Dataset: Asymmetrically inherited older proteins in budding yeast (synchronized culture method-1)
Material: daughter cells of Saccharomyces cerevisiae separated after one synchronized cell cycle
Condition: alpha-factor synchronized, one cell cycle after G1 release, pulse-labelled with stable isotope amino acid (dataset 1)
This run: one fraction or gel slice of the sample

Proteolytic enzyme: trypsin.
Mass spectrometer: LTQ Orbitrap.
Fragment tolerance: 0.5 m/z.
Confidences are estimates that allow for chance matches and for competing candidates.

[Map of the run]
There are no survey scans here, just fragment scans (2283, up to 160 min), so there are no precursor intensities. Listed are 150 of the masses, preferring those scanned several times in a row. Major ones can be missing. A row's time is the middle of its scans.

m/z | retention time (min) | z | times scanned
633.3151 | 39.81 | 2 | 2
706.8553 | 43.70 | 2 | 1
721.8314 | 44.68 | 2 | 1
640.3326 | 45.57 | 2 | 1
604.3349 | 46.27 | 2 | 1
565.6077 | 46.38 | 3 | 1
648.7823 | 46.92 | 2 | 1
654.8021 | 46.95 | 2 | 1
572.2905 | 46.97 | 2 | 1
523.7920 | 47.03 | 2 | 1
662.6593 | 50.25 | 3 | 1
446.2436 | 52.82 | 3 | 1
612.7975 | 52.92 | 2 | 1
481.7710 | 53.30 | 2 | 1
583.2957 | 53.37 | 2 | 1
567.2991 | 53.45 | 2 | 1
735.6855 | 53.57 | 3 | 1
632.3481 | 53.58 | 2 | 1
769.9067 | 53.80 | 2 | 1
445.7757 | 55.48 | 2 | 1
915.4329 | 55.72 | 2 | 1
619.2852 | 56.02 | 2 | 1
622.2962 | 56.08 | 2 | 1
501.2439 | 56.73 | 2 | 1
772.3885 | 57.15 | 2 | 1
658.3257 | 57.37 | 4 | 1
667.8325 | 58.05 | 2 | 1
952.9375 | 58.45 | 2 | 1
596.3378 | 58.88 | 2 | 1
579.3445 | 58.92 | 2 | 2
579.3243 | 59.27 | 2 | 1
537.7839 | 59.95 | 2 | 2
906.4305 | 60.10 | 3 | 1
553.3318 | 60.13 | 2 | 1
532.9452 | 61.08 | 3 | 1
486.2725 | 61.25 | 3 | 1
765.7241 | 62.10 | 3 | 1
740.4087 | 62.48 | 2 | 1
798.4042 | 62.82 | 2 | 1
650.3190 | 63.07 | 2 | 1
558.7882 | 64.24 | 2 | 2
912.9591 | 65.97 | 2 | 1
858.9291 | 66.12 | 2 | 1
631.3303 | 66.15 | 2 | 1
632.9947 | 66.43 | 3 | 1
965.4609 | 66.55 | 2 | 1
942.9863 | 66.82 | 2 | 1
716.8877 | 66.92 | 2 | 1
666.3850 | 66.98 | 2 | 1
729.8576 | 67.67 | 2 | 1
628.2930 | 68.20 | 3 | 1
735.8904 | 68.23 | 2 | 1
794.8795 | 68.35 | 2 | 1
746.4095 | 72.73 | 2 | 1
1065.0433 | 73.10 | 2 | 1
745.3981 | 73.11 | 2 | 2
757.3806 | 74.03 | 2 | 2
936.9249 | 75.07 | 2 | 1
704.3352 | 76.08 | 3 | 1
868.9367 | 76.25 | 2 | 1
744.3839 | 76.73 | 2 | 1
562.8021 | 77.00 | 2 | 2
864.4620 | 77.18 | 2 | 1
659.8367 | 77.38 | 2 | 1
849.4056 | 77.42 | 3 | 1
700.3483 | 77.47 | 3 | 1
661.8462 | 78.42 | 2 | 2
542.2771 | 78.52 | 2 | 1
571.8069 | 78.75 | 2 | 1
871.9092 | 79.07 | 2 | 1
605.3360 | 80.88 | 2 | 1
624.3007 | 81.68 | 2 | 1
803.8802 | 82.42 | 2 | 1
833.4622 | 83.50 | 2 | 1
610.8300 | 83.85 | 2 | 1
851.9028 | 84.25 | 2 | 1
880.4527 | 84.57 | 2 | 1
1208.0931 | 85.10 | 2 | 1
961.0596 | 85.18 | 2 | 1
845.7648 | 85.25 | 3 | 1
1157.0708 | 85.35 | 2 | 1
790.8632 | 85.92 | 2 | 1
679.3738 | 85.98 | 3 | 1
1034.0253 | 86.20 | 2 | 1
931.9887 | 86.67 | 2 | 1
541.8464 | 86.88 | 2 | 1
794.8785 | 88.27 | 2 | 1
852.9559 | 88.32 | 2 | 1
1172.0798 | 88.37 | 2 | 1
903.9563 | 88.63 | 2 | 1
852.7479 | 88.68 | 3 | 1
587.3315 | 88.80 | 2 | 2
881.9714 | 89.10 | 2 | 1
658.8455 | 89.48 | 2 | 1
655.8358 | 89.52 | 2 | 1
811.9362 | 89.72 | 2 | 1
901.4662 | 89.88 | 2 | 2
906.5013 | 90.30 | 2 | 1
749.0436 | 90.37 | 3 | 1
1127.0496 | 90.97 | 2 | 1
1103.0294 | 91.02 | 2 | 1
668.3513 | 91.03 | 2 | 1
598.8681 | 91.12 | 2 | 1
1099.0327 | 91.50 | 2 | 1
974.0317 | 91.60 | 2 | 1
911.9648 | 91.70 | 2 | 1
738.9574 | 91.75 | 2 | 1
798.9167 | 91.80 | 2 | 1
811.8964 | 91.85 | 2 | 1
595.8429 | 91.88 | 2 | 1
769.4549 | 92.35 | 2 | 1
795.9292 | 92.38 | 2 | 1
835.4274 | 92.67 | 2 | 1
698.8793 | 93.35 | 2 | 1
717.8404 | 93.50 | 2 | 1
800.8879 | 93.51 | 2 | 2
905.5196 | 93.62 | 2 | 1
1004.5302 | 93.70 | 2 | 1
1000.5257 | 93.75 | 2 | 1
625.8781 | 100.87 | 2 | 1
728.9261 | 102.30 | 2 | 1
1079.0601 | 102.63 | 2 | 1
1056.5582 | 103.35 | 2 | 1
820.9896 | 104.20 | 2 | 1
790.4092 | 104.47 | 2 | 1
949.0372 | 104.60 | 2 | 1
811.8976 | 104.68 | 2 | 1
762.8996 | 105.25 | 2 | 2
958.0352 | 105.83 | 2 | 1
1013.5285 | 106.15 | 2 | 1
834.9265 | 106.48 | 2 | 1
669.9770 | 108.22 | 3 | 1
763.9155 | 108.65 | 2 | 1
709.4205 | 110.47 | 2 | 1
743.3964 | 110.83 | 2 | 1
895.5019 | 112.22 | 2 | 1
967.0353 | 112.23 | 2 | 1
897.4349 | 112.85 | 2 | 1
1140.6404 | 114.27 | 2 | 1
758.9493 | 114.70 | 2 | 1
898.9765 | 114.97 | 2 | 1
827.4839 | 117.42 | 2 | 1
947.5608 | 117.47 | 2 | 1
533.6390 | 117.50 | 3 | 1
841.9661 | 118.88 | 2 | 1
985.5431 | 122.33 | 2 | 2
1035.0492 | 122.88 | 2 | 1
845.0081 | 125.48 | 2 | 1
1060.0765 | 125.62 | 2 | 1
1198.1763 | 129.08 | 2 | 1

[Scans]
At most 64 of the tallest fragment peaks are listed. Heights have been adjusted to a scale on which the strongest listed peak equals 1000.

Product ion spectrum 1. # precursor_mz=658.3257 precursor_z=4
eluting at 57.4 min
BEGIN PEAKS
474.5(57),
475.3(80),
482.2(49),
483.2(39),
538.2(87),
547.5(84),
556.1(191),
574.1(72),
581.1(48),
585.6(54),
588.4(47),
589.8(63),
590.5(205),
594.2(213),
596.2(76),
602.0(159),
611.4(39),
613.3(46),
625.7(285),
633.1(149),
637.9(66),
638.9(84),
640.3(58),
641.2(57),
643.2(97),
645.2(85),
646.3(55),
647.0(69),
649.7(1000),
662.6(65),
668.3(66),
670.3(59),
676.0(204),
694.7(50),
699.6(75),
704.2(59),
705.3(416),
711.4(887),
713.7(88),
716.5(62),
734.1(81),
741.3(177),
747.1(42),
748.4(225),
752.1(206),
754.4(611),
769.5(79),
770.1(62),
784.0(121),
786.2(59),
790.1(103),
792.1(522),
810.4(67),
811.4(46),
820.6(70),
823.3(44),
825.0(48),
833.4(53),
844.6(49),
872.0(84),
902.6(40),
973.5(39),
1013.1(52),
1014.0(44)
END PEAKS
Peptide: QELEEQAHQAQLDHEQQITQVK [very high]
Source protein: Uncharacterized protein YGR130C (YGR130C, P53278)
Annotation: 475.3 is y4 | 482.2 is b4-H2O | 547.5 is b9²⁺ or b14-H2O³⁺ | 556.1 is y9²⁺ or y14³⁺ | 588.4 is y5 | 602.0 is y15³⁺ | 711.4 is y18³⁺ | 716.5 is y6 | 734.1 is y12²⁺ | 752.1 is b13-H2O²⁺ | 754.4 is y19³⁺ | 769.5 is y13²⁺ | 792.1 is y20³⁺ | 833.4 is y14²⁺ | 844.6 is y7 | 973.5 is y8

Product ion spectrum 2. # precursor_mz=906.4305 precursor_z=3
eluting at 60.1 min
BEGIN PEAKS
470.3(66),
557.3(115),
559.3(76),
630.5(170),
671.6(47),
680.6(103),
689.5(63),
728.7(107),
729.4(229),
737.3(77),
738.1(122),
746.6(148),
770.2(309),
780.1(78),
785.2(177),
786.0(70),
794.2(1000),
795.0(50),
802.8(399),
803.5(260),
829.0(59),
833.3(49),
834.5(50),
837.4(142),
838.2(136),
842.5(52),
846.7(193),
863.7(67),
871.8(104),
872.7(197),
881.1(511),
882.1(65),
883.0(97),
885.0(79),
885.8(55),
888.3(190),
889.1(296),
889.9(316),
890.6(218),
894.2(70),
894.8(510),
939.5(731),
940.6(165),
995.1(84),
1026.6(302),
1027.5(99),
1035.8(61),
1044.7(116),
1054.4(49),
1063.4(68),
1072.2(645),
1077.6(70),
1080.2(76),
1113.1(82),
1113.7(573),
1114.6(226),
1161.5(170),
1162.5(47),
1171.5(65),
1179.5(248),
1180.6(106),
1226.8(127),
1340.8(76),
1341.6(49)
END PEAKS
Peptide: EDDNTPAGHAGNPTNISSPIVANSPNK [very high]
Source protein: Nucleoporin ASM4 (ASM4, Q05166)
Annotation: 470.3 is y9²⁺ | 557.3 is y11²⁺ or b5-H2O | 559.3 is y5 | 689.5 is b14²⁺ | 729.4 is y7 | 746.6 is b15²⁺ | 770.2 is y15²⁺ | 802.8 is b16²⁺ | 837.4 is b17-H2O²⁺ | 842.5 is y8 | 846.7 is b17²⁺ or y17-H2O²⁺ | 881.1 is b18-H2O²⁺ | 889.9 is b18²⁺ | 939.5 is y9 | 940.6 is y9 iso1 | 995.1 is b20²⁺ | 1026.6 is y10 | 1027.5 is y10 iso1 | 1044.7 is b21²⁺ | 1072.2 is y22²⁺ | 1080.2 is b22²⁺ | 1113.7 is y11 | 1114.6 is y11 iso1 | 1161.5 is b12-H2O | 1179.5 is b12 | 1226.8 is y12 | 1340.8 is y13 | 1341.6 is y13 iso1

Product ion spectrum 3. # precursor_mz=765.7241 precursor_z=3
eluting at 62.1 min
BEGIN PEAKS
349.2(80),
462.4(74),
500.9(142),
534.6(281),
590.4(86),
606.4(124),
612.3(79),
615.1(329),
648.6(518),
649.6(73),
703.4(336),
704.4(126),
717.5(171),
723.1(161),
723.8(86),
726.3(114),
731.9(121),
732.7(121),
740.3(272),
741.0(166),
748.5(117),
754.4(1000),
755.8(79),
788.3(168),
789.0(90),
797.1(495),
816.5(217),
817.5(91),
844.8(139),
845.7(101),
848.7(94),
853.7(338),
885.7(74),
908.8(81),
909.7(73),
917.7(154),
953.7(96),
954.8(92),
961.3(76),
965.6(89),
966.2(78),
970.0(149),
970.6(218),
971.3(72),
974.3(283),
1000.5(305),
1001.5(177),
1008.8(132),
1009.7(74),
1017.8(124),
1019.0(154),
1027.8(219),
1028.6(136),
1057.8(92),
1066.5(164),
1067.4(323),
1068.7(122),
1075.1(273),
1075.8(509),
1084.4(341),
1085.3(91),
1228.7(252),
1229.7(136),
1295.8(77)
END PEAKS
Peptide: KLDNEREDLDNHLIQISDK [very high]
Source protein: Protein GCN20 (GCN20, P43535)
Annotation: 349.2 is y3 | 462.4 is y4 | 500.9 is b8²⁺ | 534.6 is y9²⁺ | 590.4 is y5 | 612.3 is b15³⁺ | 615.1 is b10²⁺ | 648.6 is y11²⁺ | 703.4 is y6 | 704.4 is y6 iso1 | 723.1 is y18³⁺ | 740.3 is b12²⁺ | 797.1 is b13²⁺ | 816.5 is y7 | 817.5 is y7 iso1 | 848.7 is y14²⁺ | 853.7 is b14²⁺ | 917.7 is b15²⁺ | 970.0 is y16²⁺ | 974.3 is b16²⁺ | 1000.5 is b8 | 1001.5 is b8 iso1 | 1017.8 is b17²⁺ | 1027.8 is y17²⁺ | 1075.1 is b18²⁺ or y18-H2O²⁺ | 1084.4 is y18²⁺ | 1228.7 is b10 | 1229.7 is b10 iso1 | 1295.8 is y11

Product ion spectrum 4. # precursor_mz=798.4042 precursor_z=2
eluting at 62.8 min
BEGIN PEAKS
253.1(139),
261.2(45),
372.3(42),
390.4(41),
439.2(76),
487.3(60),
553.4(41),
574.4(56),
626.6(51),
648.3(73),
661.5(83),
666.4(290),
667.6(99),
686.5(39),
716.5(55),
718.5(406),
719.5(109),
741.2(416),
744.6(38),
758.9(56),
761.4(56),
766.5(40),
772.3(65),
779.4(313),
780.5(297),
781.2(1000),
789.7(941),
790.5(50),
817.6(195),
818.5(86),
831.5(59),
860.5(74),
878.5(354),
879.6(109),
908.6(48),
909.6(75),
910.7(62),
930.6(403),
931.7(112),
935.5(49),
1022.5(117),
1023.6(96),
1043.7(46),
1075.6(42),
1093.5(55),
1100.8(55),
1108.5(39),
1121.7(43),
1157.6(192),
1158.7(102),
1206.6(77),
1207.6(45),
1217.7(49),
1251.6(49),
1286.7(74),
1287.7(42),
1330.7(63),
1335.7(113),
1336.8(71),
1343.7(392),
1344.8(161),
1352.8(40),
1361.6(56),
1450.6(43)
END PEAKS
Peptide: DHGEGGIIVGSALENK [very high]
Source protein: Orotate phosphoribosyltransferase 1 (URA5, P13298)
Annotation: 253.1 is b2 | 261.2 is y2 | 372.3 is y3-H2O | 439.2 is b4 | 553.4 is b6 | 574.4 is y5 | 648.3 is b7-H2O | 661.5 is y6 | 666.4 is b7 | 667.6 is b7 iso1 | 718.5 is y7 | 719.5 is y7 iso1 | 741.2 is y15²⁺ | 761.4 is b8-H2O | 779.4 is b8 | 789.7 is precursor-H2O²⁺ | 817.6 is y8 | 818.5 is y8 iso1 | 860.5 is b9-H2O | 878.5 is b9 | 879.6 is b9 iso1 | 930.6 is y9 | 931.7 is y9 iso1 | 935.5 is b10 | 1022.5 is b11 | 1023.6 is b11 iso1 | 1043.7 is y10 | 1075.6 is b12-H2O | 1093.5 is b12 | 1100.8 is y11 | 1157.6 is y12 | 1158.7 is y12 iso1 | 1206.6 is b13 | 1207.6 is b13 iso1 | 1286.7 is y13 | 1287.7 is y13 iso1 | 1335.7 is b14 | 1336.8 is b14 iso1 | 1343.7 is y14 | 1344.8 is y14 iso1

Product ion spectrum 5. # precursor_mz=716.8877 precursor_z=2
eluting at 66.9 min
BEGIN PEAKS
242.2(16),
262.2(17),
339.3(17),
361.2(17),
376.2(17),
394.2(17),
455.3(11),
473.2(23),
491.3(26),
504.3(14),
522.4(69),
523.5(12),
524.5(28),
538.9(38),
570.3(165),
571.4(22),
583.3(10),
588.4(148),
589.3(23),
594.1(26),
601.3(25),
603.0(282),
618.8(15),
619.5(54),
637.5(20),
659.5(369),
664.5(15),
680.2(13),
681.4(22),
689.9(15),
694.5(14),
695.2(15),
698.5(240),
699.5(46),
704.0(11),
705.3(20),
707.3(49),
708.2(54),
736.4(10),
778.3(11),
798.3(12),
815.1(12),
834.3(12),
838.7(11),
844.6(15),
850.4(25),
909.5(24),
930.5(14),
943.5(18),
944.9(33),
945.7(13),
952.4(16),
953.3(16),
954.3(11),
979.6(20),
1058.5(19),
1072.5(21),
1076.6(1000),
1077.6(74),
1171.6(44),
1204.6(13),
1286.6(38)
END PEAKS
Peptide: DLKPENVLYVDK [very high]
Source protein: Calcium/calmodulin-dependent protein kinase II (CMK2, P22517)
Annotation: 538.9 is y9²⁺ | 603.0 is y10²⁺ | 619.5 is y5-H2O | 659.5 is y11²⁺ | 850.4 is y7 | 909.5 is b8 | 1072.5 is b9 | 1076.6 is y9 | 1077.6 is y9 iso1 | 1171.6 is b10 | 1286.6 is b11

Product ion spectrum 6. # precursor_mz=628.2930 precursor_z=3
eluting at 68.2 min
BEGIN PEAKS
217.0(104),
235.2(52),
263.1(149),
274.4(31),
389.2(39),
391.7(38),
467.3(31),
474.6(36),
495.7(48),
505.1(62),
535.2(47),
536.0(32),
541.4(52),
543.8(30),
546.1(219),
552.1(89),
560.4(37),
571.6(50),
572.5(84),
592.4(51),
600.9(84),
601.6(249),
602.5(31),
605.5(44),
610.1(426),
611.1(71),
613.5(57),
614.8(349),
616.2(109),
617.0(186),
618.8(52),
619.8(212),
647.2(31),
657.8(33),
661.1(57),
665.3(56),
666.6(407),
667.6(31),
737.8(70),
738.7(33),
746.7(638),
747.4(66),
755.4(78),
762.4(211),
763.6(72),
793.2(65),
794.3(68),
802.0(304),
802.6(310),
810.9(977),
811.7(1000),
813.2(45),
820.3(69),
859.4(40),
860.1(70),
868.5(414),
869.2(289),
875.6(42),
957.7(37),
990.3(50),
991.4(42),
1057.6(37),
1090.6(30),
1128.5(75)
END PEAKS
Peptide: FDEC(cam)IQNTITDHYVK [very high]
Source protein: Glutathione reductase (GLR1, P41921)
Annotation: 263.1 is b2 | 546.1 is y9²⁺ or y4 | 552.1 is b4 | 600.9 is y10-H2O²⁺ | 610.1 is y10²⁺ | 647.2 is b5-H2O | 665.3 is b5 | 666.6 is y11²⁺ | 746.7 is y12²⁺ | 762.4 is y6 | 763.6 is y6 iso1 | 793.2 is b6 | 802.0 is y13-H2O²⁺ | 810.9 is y13²⁺ | 868.5 is y14²⁺ | 869.2 is b14²⁺ | 875.6 is y7 | 1090.6 is y9

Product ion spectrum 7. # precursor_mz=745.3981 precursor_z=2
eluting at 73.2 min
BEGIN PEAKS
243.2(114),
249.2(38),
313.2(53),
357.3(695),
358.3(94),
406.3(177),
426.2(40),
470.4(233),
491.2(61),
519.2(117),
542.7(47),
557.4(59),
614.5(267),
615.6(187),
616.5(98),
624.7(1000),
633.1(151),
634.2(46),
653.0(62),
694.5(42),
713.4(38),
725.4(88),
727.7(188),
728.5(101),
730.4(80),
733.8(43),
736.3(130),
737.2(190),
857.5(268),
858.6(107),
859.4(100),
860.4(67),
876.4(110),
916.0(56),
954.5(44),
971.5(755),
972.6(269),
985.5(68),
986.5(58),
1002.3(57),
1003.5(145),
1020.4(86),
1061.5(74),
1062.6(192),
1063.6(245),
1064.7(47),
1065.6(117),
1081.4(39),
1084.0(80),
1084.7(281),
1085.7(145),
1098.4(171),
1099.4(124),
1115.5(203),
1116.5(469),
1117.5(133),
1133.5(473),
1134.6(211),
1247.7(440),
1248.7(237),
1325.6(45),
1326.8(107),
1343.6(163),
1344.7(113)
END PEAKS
Peptide: IEYLNNEGSLPIK [very high]
Source protein: Pentafunctional AROM polypeptide (ARO1, P08566)
Annotation: 243.2 is b2 | 357.3 is y3 | 358.3 is y3 iso1 | 406.3 is b3 | 470.4 is y4 | 491.2 is a4 | 519.2 is b4 | 557.4 is y5 | 614.5 is y6 | 624.7 is y11²⁺ | 725.4 is y7-H2O | 730.4 is b6-NH3 | 736.3 is precursor-H2O²⁺ | 857.5 is y8 | 858.6 is y8 iso1 | 876.4 is b7 | 954.5 is y9-NH3 | 971.5 is y9 | 972.6 is y9 iso1 | 1002.3 is b9-H2O | 1003.5 is b9-NH3 | 1020.4 is b9 | 1084.7 is y10 | 1085.7 is y10 iso1 | 1115.5 is b10-H2O | 1116.5 is b10-NH3 | 1117.5 is b10-NH3 iso1 | 1133.5 is b10 | 1134.6 is b10 iso1 | 1247.7 is y11 | 1248.7 is y11 iso1 | 1325.6 is b12-H2O

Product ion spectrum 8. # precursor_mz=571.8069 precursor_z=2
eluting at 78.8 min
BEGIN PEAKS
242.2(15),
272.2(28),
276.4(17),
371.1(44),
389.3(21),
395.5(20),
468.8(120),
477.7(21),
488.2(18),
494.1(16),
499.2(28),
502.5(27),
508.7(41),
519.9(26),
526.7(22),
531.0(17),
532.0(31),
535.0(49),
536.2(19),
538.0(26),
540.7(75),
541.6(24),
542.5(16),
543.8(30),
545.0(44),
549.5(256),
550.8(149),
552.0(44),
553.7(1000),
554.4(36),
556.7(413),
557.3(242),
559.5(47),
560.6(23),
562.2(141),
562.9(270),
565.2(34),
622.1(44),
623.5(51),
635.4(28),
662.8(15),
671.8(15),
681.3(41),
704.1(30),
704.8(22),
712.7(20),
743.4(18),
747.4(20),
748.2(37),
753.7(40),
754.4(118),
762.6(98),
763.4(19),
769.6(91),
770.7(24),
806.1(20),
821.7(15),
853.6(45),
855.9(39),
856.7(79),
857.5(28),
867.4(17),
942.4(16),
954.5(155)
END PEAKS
Peptide: STTVMDILEK(+6) [very high]
Source protein: Dimethyladenosine transferase (DIM1, P41819)
Annotation: 272.2 is b3-H2O | 389.3 is b4 | 468.8 is y8-H2O²⁺ | 562.9 is precursor-H2O²⁺ | 623.5 is y5 | 635.4 is b6 | 754.4 is y6 | 853.6 is y7 | 954.5 is y8

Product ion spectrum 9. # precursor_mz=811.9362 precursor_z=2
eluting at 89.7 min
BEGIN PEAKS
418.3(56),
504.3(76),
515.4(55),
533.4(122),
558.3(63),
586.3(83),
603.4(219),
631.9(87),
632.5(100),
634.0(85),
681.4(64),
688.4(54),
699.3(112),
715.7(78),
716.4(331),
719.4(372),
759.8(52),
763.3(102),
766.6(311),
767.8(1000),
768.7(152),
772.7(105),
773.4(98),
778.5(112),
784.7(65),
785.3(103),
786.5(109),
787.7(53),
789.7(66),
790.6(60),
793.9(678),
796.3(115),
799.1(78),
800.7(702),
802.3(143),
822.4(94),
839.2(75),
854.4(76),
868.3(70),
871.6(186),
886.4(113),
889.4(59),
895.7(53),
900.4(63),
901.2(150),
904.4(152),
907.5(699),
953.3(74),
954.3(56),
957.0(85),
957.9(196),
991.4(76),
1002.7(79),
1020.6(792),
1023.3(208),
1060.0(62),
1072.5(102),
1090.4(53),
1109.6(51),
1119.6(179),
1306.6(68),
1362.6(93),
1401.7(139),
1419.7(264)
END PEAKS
Peptide: FINEVLSTSVDTLGK [very high]
Source protein: T-complex protein 1 subunit alpha (TCP1, P12612)
Annotation: 418.3 is y4 | 504.3 is b4 | 515.4 is y5-H2O | 533.4 is y5 | 586.3 is b5-NH3 | 603.4 is b5 | 632.5 is y6 | 688.4 is a6 | 699.3 is b6-NH3 | 716.4 is b6 | 719.4 is y7 | 786.5 is b7-NH3 | 787.7 is b7-NH3 iso1 | 886.4 is b8-H2O | 904.4 is b8 | 907.5 is y9 | 991.4 is b9 | 1002.7 is y10-H2O | 1020.6 is y10 | 1119.6 is y11 | 1306.6 is b12 | 1362.6 is y13 | 1401.7 is b13-H2O | 1419.7 is b13

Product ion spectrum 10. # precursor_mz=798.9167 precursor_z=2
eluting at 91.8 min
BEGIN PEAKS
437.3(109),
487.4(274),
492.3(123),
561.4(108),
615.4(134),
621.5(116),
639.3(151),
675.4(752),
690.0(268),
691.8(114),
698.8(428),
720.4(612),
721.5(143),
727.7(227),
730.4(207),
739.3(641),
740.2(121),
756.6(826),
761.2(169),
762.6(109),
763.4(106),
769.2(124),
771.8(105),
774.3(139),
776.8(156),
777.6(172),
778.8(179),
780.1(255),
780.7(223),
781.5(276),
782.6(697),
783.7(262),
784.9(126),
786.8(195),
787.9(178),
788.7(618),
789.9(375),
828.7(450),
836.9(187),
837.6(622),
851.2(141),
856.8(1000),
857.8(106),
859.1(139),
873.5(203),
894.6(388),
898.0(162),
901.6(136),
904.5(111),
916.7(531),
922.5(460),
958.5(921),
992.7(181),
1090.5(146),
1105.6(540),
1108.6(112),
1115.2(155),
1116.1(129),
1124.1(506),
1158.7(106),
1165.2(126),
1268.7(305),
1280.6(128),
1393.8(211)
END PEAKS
Peptide: VTQYFGLLNEDLGK [very high]
Source protein: Catalase T (CTT1, P06115)
Annotation: 492.3 is b4 | 561.4 is y5 | 639.3 is b5 | 675.4 is y6 | 698.8 is y12²⁺ | 781.5 is a7 | 901.6 is y8 | 904.5 is b8-H2O | 922.5 is b8 | 958.5 is y9 | 1105.6 is y10 | 1268.7 is y11 | 1280.6 is b11 | 1393.8 is b12

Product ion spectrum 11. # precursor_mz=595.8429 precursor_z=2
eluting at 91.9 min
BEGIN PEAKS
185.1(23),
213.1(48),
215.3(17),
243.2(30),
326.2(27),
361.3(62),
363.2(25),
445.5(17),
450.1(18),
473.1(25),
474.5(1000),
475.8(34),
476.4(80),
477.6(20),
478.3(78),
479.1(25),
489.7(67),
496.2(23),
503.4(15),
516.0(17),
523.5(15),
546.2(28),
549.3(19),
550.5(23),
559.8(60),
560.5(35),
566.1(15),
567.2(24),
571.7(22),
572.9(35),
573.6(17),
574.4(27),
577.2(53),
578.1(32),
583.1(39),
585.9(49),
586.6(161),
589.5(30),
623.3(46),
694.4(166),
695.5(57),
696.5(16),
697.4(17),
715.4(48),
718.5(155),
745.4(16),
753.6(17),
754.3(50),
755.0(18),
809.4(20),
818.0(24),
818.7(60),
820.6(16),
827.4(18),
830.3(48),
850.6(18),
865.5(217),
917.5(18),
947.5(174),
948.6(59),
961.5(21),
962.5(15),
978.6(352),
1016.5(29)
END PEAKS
Peptide: VILFELDSVR [very high]
Source protein: Glycogen [starch] synthase isoform 1 (GSY1, P23337)
Annotation: 185.1 is a2 | 213.1 is b2 | 326.2 is b3 | 361.3 is y3 | 476.4 is y4 | 477.6 is y4 iso1 | 574.4 is a5 | 586.6 is precursor-H2O²⁺ | 589.5 is y5 | 715.4 is b6 | 718.5 is y6 | 865.5 is y7 | 961.5 is y8-NH3 | 962.5 is y8-NH3 iso1 | 978.6 is y8

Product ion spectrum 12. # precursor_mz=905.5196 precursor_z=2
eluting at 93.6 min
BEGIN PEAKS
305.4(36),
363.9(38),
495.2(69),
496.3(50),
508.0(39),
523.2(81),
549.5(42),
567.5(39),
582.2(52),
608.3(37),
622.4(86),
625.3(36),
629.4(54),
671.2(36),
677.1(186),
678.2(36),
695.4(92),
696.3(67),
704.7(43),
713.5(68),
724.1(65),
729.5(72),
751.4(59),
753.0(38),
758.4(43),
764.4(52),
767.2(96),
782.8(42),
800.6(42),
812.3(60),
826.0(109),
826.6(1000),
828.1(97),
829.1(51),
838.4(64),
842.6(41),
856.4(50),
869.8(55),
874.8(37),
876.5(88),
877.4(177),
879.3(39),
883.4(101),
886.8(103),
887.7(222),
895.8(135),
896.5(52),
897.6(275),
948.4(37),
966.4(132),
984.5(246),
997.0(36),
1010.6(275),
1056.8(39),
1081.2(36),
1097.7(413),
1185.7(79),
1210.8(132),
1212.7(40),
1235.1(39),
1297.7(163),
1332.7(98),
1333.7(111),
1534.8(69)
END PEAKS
Peptide: ELAAQSLSLAPQILVEK [very high]
Source protein: Carbamoyl phosphate synthase arginine-specific large chain (CPA2, P03965)
Annotation: 495.2 is b5-H2O | 549.5 is y10²⁺ | 695.4 is b7-H2O | 729.5 is y6 | 826.6 is y7 | 897.6 is y8 | 984.5 is b10 | 1010.6 is y9 | 1097.7 is y10 | 1210.8 is y11 | 1297.7 is y12 | 1534.8 is b15

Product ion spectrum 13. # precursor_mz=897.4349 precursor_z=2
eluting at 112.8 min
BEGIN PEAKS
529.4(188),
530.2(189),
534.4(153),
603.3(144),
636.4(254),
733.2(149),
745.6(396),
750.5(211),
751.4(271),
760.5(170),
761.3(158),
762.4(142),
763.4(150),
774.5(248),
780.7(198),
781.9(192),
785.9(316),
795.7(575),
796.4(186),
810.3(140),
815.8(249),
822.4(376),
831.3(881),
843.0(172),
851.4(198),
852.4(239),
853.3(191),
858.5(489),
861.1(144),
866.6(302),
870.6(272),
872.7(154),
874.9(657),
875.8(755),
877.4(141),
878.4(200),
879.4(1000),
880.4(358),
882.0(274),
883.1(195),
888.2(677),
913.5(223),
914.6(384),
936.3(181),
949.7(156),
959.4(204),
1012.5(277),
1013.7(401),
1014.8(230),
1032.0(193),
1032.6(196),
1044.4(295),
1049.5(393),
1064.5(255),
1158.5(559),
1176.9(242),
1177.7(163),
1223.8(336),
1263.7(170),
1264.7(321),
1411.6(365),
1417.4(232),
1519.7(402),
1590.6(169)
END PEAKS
Peptide: VC(cam)NYVNWIQQTIAAN [very high]
Source protein: Trypsin (P00761, Sus scrofa), a common contaminant
Annotation: 636.4 is b5 | 733.2 is b6-NH3 | 745.6 is y7 | 750.5 is b6 | 858.5 is y8 | 888.2 is precursor-H2O²⁺ | 936.3 is b7 | 1044.4 is y9 | 1049.5 is b8 | 1158.5 is y10 | 1519.7 is b12 | 1590.6 is b13

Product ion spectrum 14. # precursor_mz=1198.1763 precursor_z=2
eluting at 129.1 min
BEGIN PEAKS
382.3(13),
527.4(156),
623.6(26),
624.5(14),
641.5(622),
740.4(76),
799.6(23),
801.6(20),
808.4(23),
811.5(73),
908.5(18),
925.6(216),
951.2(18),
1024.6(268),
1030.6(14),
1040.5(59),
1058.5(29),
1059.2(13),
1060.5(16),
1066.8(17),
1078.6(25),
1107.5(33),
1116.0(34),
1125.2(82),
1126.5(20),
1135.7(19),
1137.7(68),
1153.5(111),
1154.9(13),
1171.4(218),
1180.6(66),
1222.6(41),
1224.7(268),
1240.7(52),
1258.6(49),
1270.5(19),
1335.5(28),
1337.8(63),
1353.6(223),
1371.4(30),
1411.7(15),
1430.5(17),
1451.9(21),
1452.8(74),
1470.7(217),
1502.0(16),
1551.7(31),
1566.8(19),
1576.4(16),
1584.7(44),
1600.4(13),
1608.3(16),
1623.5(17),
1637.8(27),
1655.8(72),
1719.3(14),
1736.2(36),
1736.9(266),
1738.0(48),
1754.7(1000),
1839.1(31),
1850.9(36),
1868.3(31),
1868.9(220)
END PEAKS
Peptide: EIQSVASETLISIVNAVNPVAIK [very high]
Source protein: Elongation factor 3A (YEF3, P16521)
Annotation: 527.4 is y5 | 641.5 is y6 | 740.4 is y7 | 811.5 is y8 | 925.6 is y9 | 1024.6 is y10 | 1040.5 is b10-H2O | 1058.5 is b10 | 1137.7 is y11 | 1153.5 is b11-H2O | 1171.4 is b11 | 1224.7 is y12 | 1240.7 is b12-H2O | 1258.6 is b12 | 1337.8 is y13 | 1353.6 is b13-H2O | 1452.8 is b14-H2O | 1470.7 is b14 | 1551.7 is y15 | 1566.8 is b15-H2O | 1584.7 is b15 | 1637.8 is b16-H2O | 1655.8 is b16 | 1736.9 is b17-H2O | 1754.7 is b17 | 1839.1 is y18 | 1850.9 is b18-H2O | 1868.9 is b18

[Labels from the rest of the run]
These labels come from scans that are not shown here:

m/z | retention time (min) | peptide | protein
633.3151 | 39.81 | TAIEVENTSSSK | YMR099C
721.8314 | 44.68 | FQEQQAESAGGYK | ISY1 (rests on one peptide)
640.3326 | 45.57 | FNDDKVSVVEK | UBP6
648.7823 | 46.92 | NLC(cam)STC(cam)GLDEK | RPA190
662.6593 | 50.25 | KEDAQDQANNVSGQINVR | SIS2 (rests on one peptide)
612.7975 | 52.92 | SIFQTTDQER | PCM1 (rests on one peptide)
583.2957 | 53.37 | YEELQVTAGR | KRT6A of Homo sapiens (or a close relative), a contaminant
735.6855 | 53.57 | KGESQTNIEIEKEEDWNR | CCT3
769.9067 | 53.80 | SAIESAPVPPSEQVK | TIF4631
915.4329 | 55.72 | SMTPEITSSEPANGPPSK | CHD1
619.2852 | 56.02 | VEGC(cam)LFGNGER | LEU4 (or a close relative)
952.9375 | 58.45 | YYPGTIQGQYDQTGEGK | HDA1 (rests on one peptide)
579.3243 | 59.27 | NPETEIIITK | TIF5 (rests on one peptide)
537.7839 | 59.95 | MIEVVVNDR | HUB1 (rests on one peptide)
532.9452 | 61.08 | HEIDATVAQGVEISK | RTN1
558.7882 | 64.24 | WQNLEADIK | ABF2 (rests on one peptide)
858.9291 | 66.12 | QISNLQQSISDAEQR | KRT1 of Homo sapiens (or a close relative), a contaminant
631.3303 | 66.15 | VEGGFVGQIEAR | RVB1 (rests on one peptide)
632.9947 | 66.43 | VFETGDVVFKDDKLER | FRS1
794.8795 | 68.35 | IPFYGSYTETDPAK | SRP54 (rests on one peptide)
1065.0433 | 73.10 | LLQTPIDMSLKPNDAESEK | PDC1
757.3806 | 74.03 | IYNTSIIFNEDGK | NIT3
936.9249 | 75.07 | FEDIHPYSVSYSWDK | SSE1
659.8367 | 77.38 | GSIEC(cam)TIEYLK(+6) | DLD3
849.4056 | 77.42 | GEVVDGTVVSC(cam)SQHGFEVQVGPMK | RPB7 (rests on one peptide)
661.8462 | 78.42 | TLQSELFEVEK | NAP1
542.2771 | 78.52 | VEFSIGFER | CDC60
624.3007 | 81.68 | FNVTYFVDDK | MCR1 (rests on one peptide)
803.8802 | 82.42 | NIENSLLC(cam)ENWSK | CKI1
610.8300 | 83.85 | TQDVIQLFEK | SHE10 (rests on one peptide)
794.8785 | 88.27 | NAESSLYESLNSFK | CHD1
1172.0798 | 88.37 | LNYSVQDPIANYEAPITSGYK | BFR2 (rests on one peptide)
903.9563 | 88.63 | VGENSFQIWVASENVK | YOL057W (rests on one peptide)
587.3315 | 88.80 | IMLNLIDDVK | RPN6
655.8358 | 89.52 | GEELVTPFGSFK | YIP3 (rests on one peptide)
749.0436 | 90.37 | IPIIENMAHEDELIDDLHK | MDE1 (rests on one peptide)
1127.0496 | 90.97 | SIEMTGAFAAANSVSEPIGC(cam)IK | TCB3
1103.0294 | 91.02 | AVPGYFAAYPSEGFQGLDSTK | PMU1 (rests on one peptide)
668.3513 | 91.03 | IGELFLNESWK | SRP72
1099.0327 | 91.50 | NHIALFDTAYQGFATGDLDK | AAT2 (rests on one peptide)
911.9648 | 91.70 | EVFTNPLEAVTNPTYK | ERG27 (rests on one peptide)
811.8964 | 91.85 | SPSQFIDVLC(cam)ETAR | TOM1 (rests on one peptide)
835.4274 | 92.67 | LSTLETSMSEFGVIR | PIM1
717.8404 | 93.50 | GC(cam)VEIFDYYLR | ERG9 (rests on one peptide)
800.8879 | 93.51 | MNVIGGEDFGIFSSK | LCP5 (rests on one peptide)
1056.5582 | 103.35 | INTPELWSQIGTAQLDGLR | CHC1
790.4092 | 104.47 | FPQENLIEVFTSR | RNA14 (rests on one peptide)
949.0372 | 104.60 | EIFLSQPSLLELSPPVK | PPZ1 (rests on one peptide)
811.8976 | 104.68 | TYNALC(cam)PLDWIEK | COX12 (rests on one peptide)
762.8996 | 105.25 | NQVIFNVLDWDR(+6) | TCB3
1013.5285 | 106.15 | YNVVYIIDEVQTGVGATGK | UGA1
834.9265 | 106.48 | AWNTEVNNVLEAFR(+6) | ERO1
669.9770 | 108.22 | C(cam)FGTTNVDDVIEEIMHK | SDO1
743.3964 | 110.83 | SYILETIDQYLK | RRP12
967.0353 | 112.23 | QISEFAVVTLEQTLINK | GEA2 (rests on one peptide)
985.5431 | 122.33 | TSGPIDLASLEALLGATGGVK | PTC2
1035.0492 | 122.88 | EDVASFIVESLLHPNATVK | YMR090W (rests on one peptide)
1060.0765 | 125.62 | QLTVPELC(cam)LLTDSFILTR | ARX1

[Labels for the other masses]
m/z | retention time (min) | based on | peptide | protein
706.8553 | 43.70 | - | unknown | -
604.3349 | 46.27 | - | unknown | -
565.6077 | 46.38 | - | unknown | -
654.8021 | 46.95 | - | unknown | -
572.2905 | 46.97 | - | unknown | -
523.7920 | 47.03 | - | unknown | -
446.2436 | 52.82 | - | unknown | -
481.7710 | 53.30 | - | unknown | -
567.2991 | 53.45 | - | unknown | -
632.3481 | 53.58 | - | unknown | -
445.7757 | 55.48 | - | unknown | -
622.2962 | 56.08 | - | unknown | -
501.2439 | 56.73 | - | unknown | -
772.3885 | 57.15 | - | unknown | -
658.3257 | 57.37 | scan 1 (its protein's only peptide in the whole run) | QELEEQAHQAQLDHEQQITQVK | YGR130C (rests on one peptide)
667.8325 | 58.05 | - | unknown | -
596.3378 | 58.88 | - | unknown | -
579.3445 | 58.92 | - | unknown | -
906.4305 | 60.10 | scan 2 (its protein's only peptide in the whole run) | EDDNTPAGHAGNPTNISSPIVANSPNK | ASM4 (rests on one peptide)
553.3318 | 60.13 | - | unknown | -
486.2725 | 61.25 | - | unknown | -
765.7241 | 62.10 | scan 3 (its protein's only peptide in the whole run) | KLDNEREDLDNHLIQISDK | GCN20 (rests on one peptide)
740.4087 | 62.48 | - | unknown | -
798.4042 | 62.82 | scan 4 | DHGEGGIIVGSALENK | URA5
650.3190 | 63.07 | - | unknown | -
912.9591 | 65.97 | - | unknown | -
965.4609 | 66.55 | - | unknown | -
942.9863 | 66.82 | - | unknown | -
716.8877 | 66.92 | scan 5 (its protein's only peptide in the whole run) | DLKPENVLYVDK | CMK2 (rests on one peptide)
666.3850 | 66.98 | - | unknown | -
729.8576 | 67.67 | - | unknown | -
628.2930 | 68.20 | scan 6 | FDEC(cam)IQNTITDHYVK | GLR1
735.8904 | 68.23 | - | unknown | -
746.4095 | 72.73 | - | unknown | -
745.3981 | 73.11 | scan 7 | IEYLNNEGSLPIK | ARO1
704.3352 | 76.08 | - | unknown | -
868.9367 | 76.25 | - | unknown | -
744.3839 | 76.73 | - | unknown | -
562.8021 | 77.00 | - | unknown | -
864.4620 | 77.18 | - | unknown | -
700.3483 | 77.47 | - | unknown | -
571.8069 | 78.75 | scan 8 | STTVMDILEK(+6) | DIM1
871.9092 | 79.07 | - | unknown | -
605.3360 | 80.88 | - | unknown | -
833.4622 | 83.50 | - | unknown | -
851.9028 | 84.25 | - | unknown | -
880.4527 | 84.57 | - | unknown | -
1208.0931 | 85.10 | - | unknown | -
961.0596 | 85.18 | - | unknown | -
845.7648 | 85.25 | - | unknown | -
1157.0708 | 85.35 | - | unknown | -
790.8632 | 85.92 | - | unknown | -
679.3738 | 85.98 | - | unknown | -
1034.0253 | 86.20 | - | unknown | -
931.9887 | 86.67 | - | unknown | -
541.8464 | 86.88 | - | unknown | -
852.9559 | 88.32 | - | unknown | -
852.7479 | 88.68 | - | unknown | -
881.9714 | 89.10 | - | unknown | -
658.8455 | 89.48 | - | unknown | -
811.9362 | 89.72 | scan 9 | FINEVLSTSVDTLGK | TCP1
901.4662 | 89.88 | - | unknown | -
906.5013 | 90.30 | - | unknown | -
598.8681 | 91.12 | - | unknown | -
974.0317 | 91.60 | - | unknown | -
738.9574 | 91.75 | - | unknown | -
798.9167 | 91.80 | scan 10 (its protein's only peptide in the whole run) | VTQYFGLLNEDLGK | CTT1 (rests on one peptide)
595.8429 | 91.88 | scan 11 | VILFELDSVR | GSY1
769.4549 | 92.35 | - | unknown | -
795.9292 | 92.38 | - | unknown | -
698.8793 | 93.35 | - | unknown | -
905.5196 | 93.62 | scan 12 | ELAAQSLSLAPQILVEK | CPA2
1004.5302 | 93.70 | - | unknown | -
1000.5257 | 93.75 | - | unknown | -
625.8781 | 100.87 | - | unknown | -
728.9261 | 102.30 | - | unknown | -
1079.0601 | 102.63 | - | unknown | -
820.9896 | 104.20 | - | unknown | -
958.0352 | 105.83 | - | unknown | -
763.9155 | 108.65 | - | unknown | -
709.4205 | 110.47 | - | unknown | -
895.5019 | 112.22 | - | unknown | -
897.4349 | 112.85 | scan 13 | VC(cam)NYVNWIQQTIAAN | Trypsin (P00761) of Sus scrofa, a contaminant
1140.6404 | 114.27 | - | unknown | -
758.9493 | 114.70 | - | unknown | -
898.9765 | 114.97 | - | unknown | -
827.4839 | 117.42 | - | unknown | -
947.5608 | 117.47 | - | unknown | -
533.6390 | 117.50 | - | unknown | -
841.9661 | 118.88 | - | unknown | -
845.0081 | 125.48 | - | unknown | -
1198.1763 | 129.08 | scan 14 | EIQSVASETLISIVNAVNPVAIK | YEF3

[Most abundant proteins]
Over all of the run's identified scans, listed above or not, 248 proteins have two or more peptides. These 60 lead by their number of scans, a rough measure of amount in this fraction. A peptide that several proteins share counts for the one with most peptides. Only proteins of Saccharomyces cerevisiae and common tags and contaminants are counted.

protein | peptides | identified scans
Glyceraldehyde-3-phosphate dehydrogenase 3 (TDH3, P00359) (or a close relative) | 3 | 39
Heat shock protein SSA2 (SSA2, P10592) | 9 | 21
Small ribosomal subunit protein eS8A (RPS8A, P0CX39) | 2 | 21
Elongation factor 3A (YEF3, P16521) | 7 | 13
Pyruvate decarboxylase isozyme 1 (PDC1, P06169) | 7 | 11
6-phosphogluconate dehydrogenase, decarboxylating 1 (GND1, P38720) | 6 | 10
V-type proton ATPase subunit B (VMA2, P16140) | 7 | 8
Leucine--tRNA ligase, cytoplasmic (CDC60, P26637) | 7 | 8
Clathrin heavy chain (CHC1, P22137) | 6 | 8
Valine--tRNA ligase, mitochondrial (VAS1, P07806) | 6 | 8
Heat shock protein 60, mitochondrial (HSP60, P19882) | 3 | 8
Large ribosomal subunit protein uL10 (RPP0, P05317) | 2 | 8
Keratin, type II cytoskeletal 1 (KRT1, P04264, Homo sapiens), a common contaminant | 7 | 7
Pentafunctional AROM polypeptide (ARO1, P08566) | 6 | 7
Isoleucine--tRNA ligase, cytoplasmic (ILS1, P09436) | 5 | 7
Glucose-6-phosphate isomerase (PGI1, P12709) | 3 | 7
Elongation factor 1-alpha (TEF1, P02994) | 2 | 7
Alanine--tRNA ligase, mitochondrial (ALA1, P40825) | 6 | 6
Fatty acid synthase subunit beta (FAS1, P07149) | 6 | 6
Ribosome-associated molecular chaperone SSB2 (SSB2, P40150) | 5 | 6
Endoplasmic reticulum chaperone BiP (KAR2, P16474) | 5 | 6
Eukaryotic peptide chain release factor subunit 1 (SUP45, P12385) | 5 | 6
Fatty acid synthase subunit alpha (FAS2, P19097) | 5 | 6
T-complex protein 1 subunit zeta (CCT6, P39079) | 5 | 6
5-methyltetrahydropteroyltriglutamate--homocysteine methyltransferase (MET6, P05694) | 5 | 6
[NU+] prion formation protein 1 (NEW1, Q08972) | 5 | 6
Heat shock protein SSA1 (SSA1, P10591) | 4 | 6
Heat shock protein homolog SSE1 (SSE1, P32589) | 4 | 6
ATP-dependent 6-phosphofructokinase subunit alpha (PFK1, P16861) | 4 | 6
ATP-dependent RNA helicase eIF4A (TIF1, P10081) | 3 | 6
Reticulon-like protein 1 (RTN1, Q04947) | 3 | 6
NADP-specific glutamate dehydrogenase 1 (GDH1, P07262) | 3 | 6
rRNA 2'-O-methyltransferase fibrillarin (NOP1, P15646) | 2 | 6
Actin (ACT1, P60010) | 2 | 6
DNA-directed RNA polymerase I subunit RPA190 (RPA190, P10964) | 5 | 5
Nuclear localization sequence-binding protein (NSR1, P27476) | 5 | 5
Threonine--tRNA ligase, cytoplasmic (THS1, P04801) | 5 | 5
Clustered mitochondria protein 1 (CLU1, Q03690) | 5 | 5
V-type proton ATPase catalytic subunit A (VMA1, P17255) | 5 | 5
Cell division control protein 48 (CDC48, P25694) | 5 | 5
Keratin, type I cytoskeletal 10 (KRT10, P13645, Homo sapiens), a common contaminant | 5 | 5
Ribosome-associated complex subunit SSZ1 (SSZ1, P38788) | 4 | 5
4-aminobutyrate aminotransferase (UGA1, P17649) | 4 | 5
Glycine--tRNA ligase 1, mitochondrial (GRS1, P38088) | 4 | 5
Elongation factor 2 (EFT1, P32324) | 4 | 5
Eukaryotic translation initiation factor 5B (FUN12, P39730) | 4 | 5
Multifunctional protein URA2 (URA2, P07259) | 4 | 5
Coatomer subunit beta (SEC26, P41810) | 4 | 5
Isocitrate dehydrogenase [NAD] subunit 2, mitochondrial (IDH2, P28241) | 3 | 5
Acetolactate synthase catalytic subunit, mitochondrial (ILV2, P07342) | 3 | 5
Small ribosomal subunit protein uS3 (RPS3, P05750) | 3 | 5
Glutamate 5-kinase (PRO1, P32264) | 3 | 5
Deoxyhypusine hydroxylase (LIA1, P47120) | 3 | 5
Glycerol-1-phosphate phosphohydrolase 1 (GPP1, P41277) | 3 | 5
Small ribosomal subunit protein uS10 (RPS20, P38701) | 2 | 5
Orotate phosphoribosyltransferase 1 (URA5, P13298) | 2 | 5
Nascent polypeptide-associated complex subunit alpha (EGD2, P38879) | 2 | 5
Isocitrate dehydrogenase [NADP], mitochondrial (IDP1, P21954) | 4 | 4
Glutathione synthetase GSH2 (GSH2, Q08220) | 4 | 4
Coatomer subunit gamma (SEC21, P32074) | 4 | 4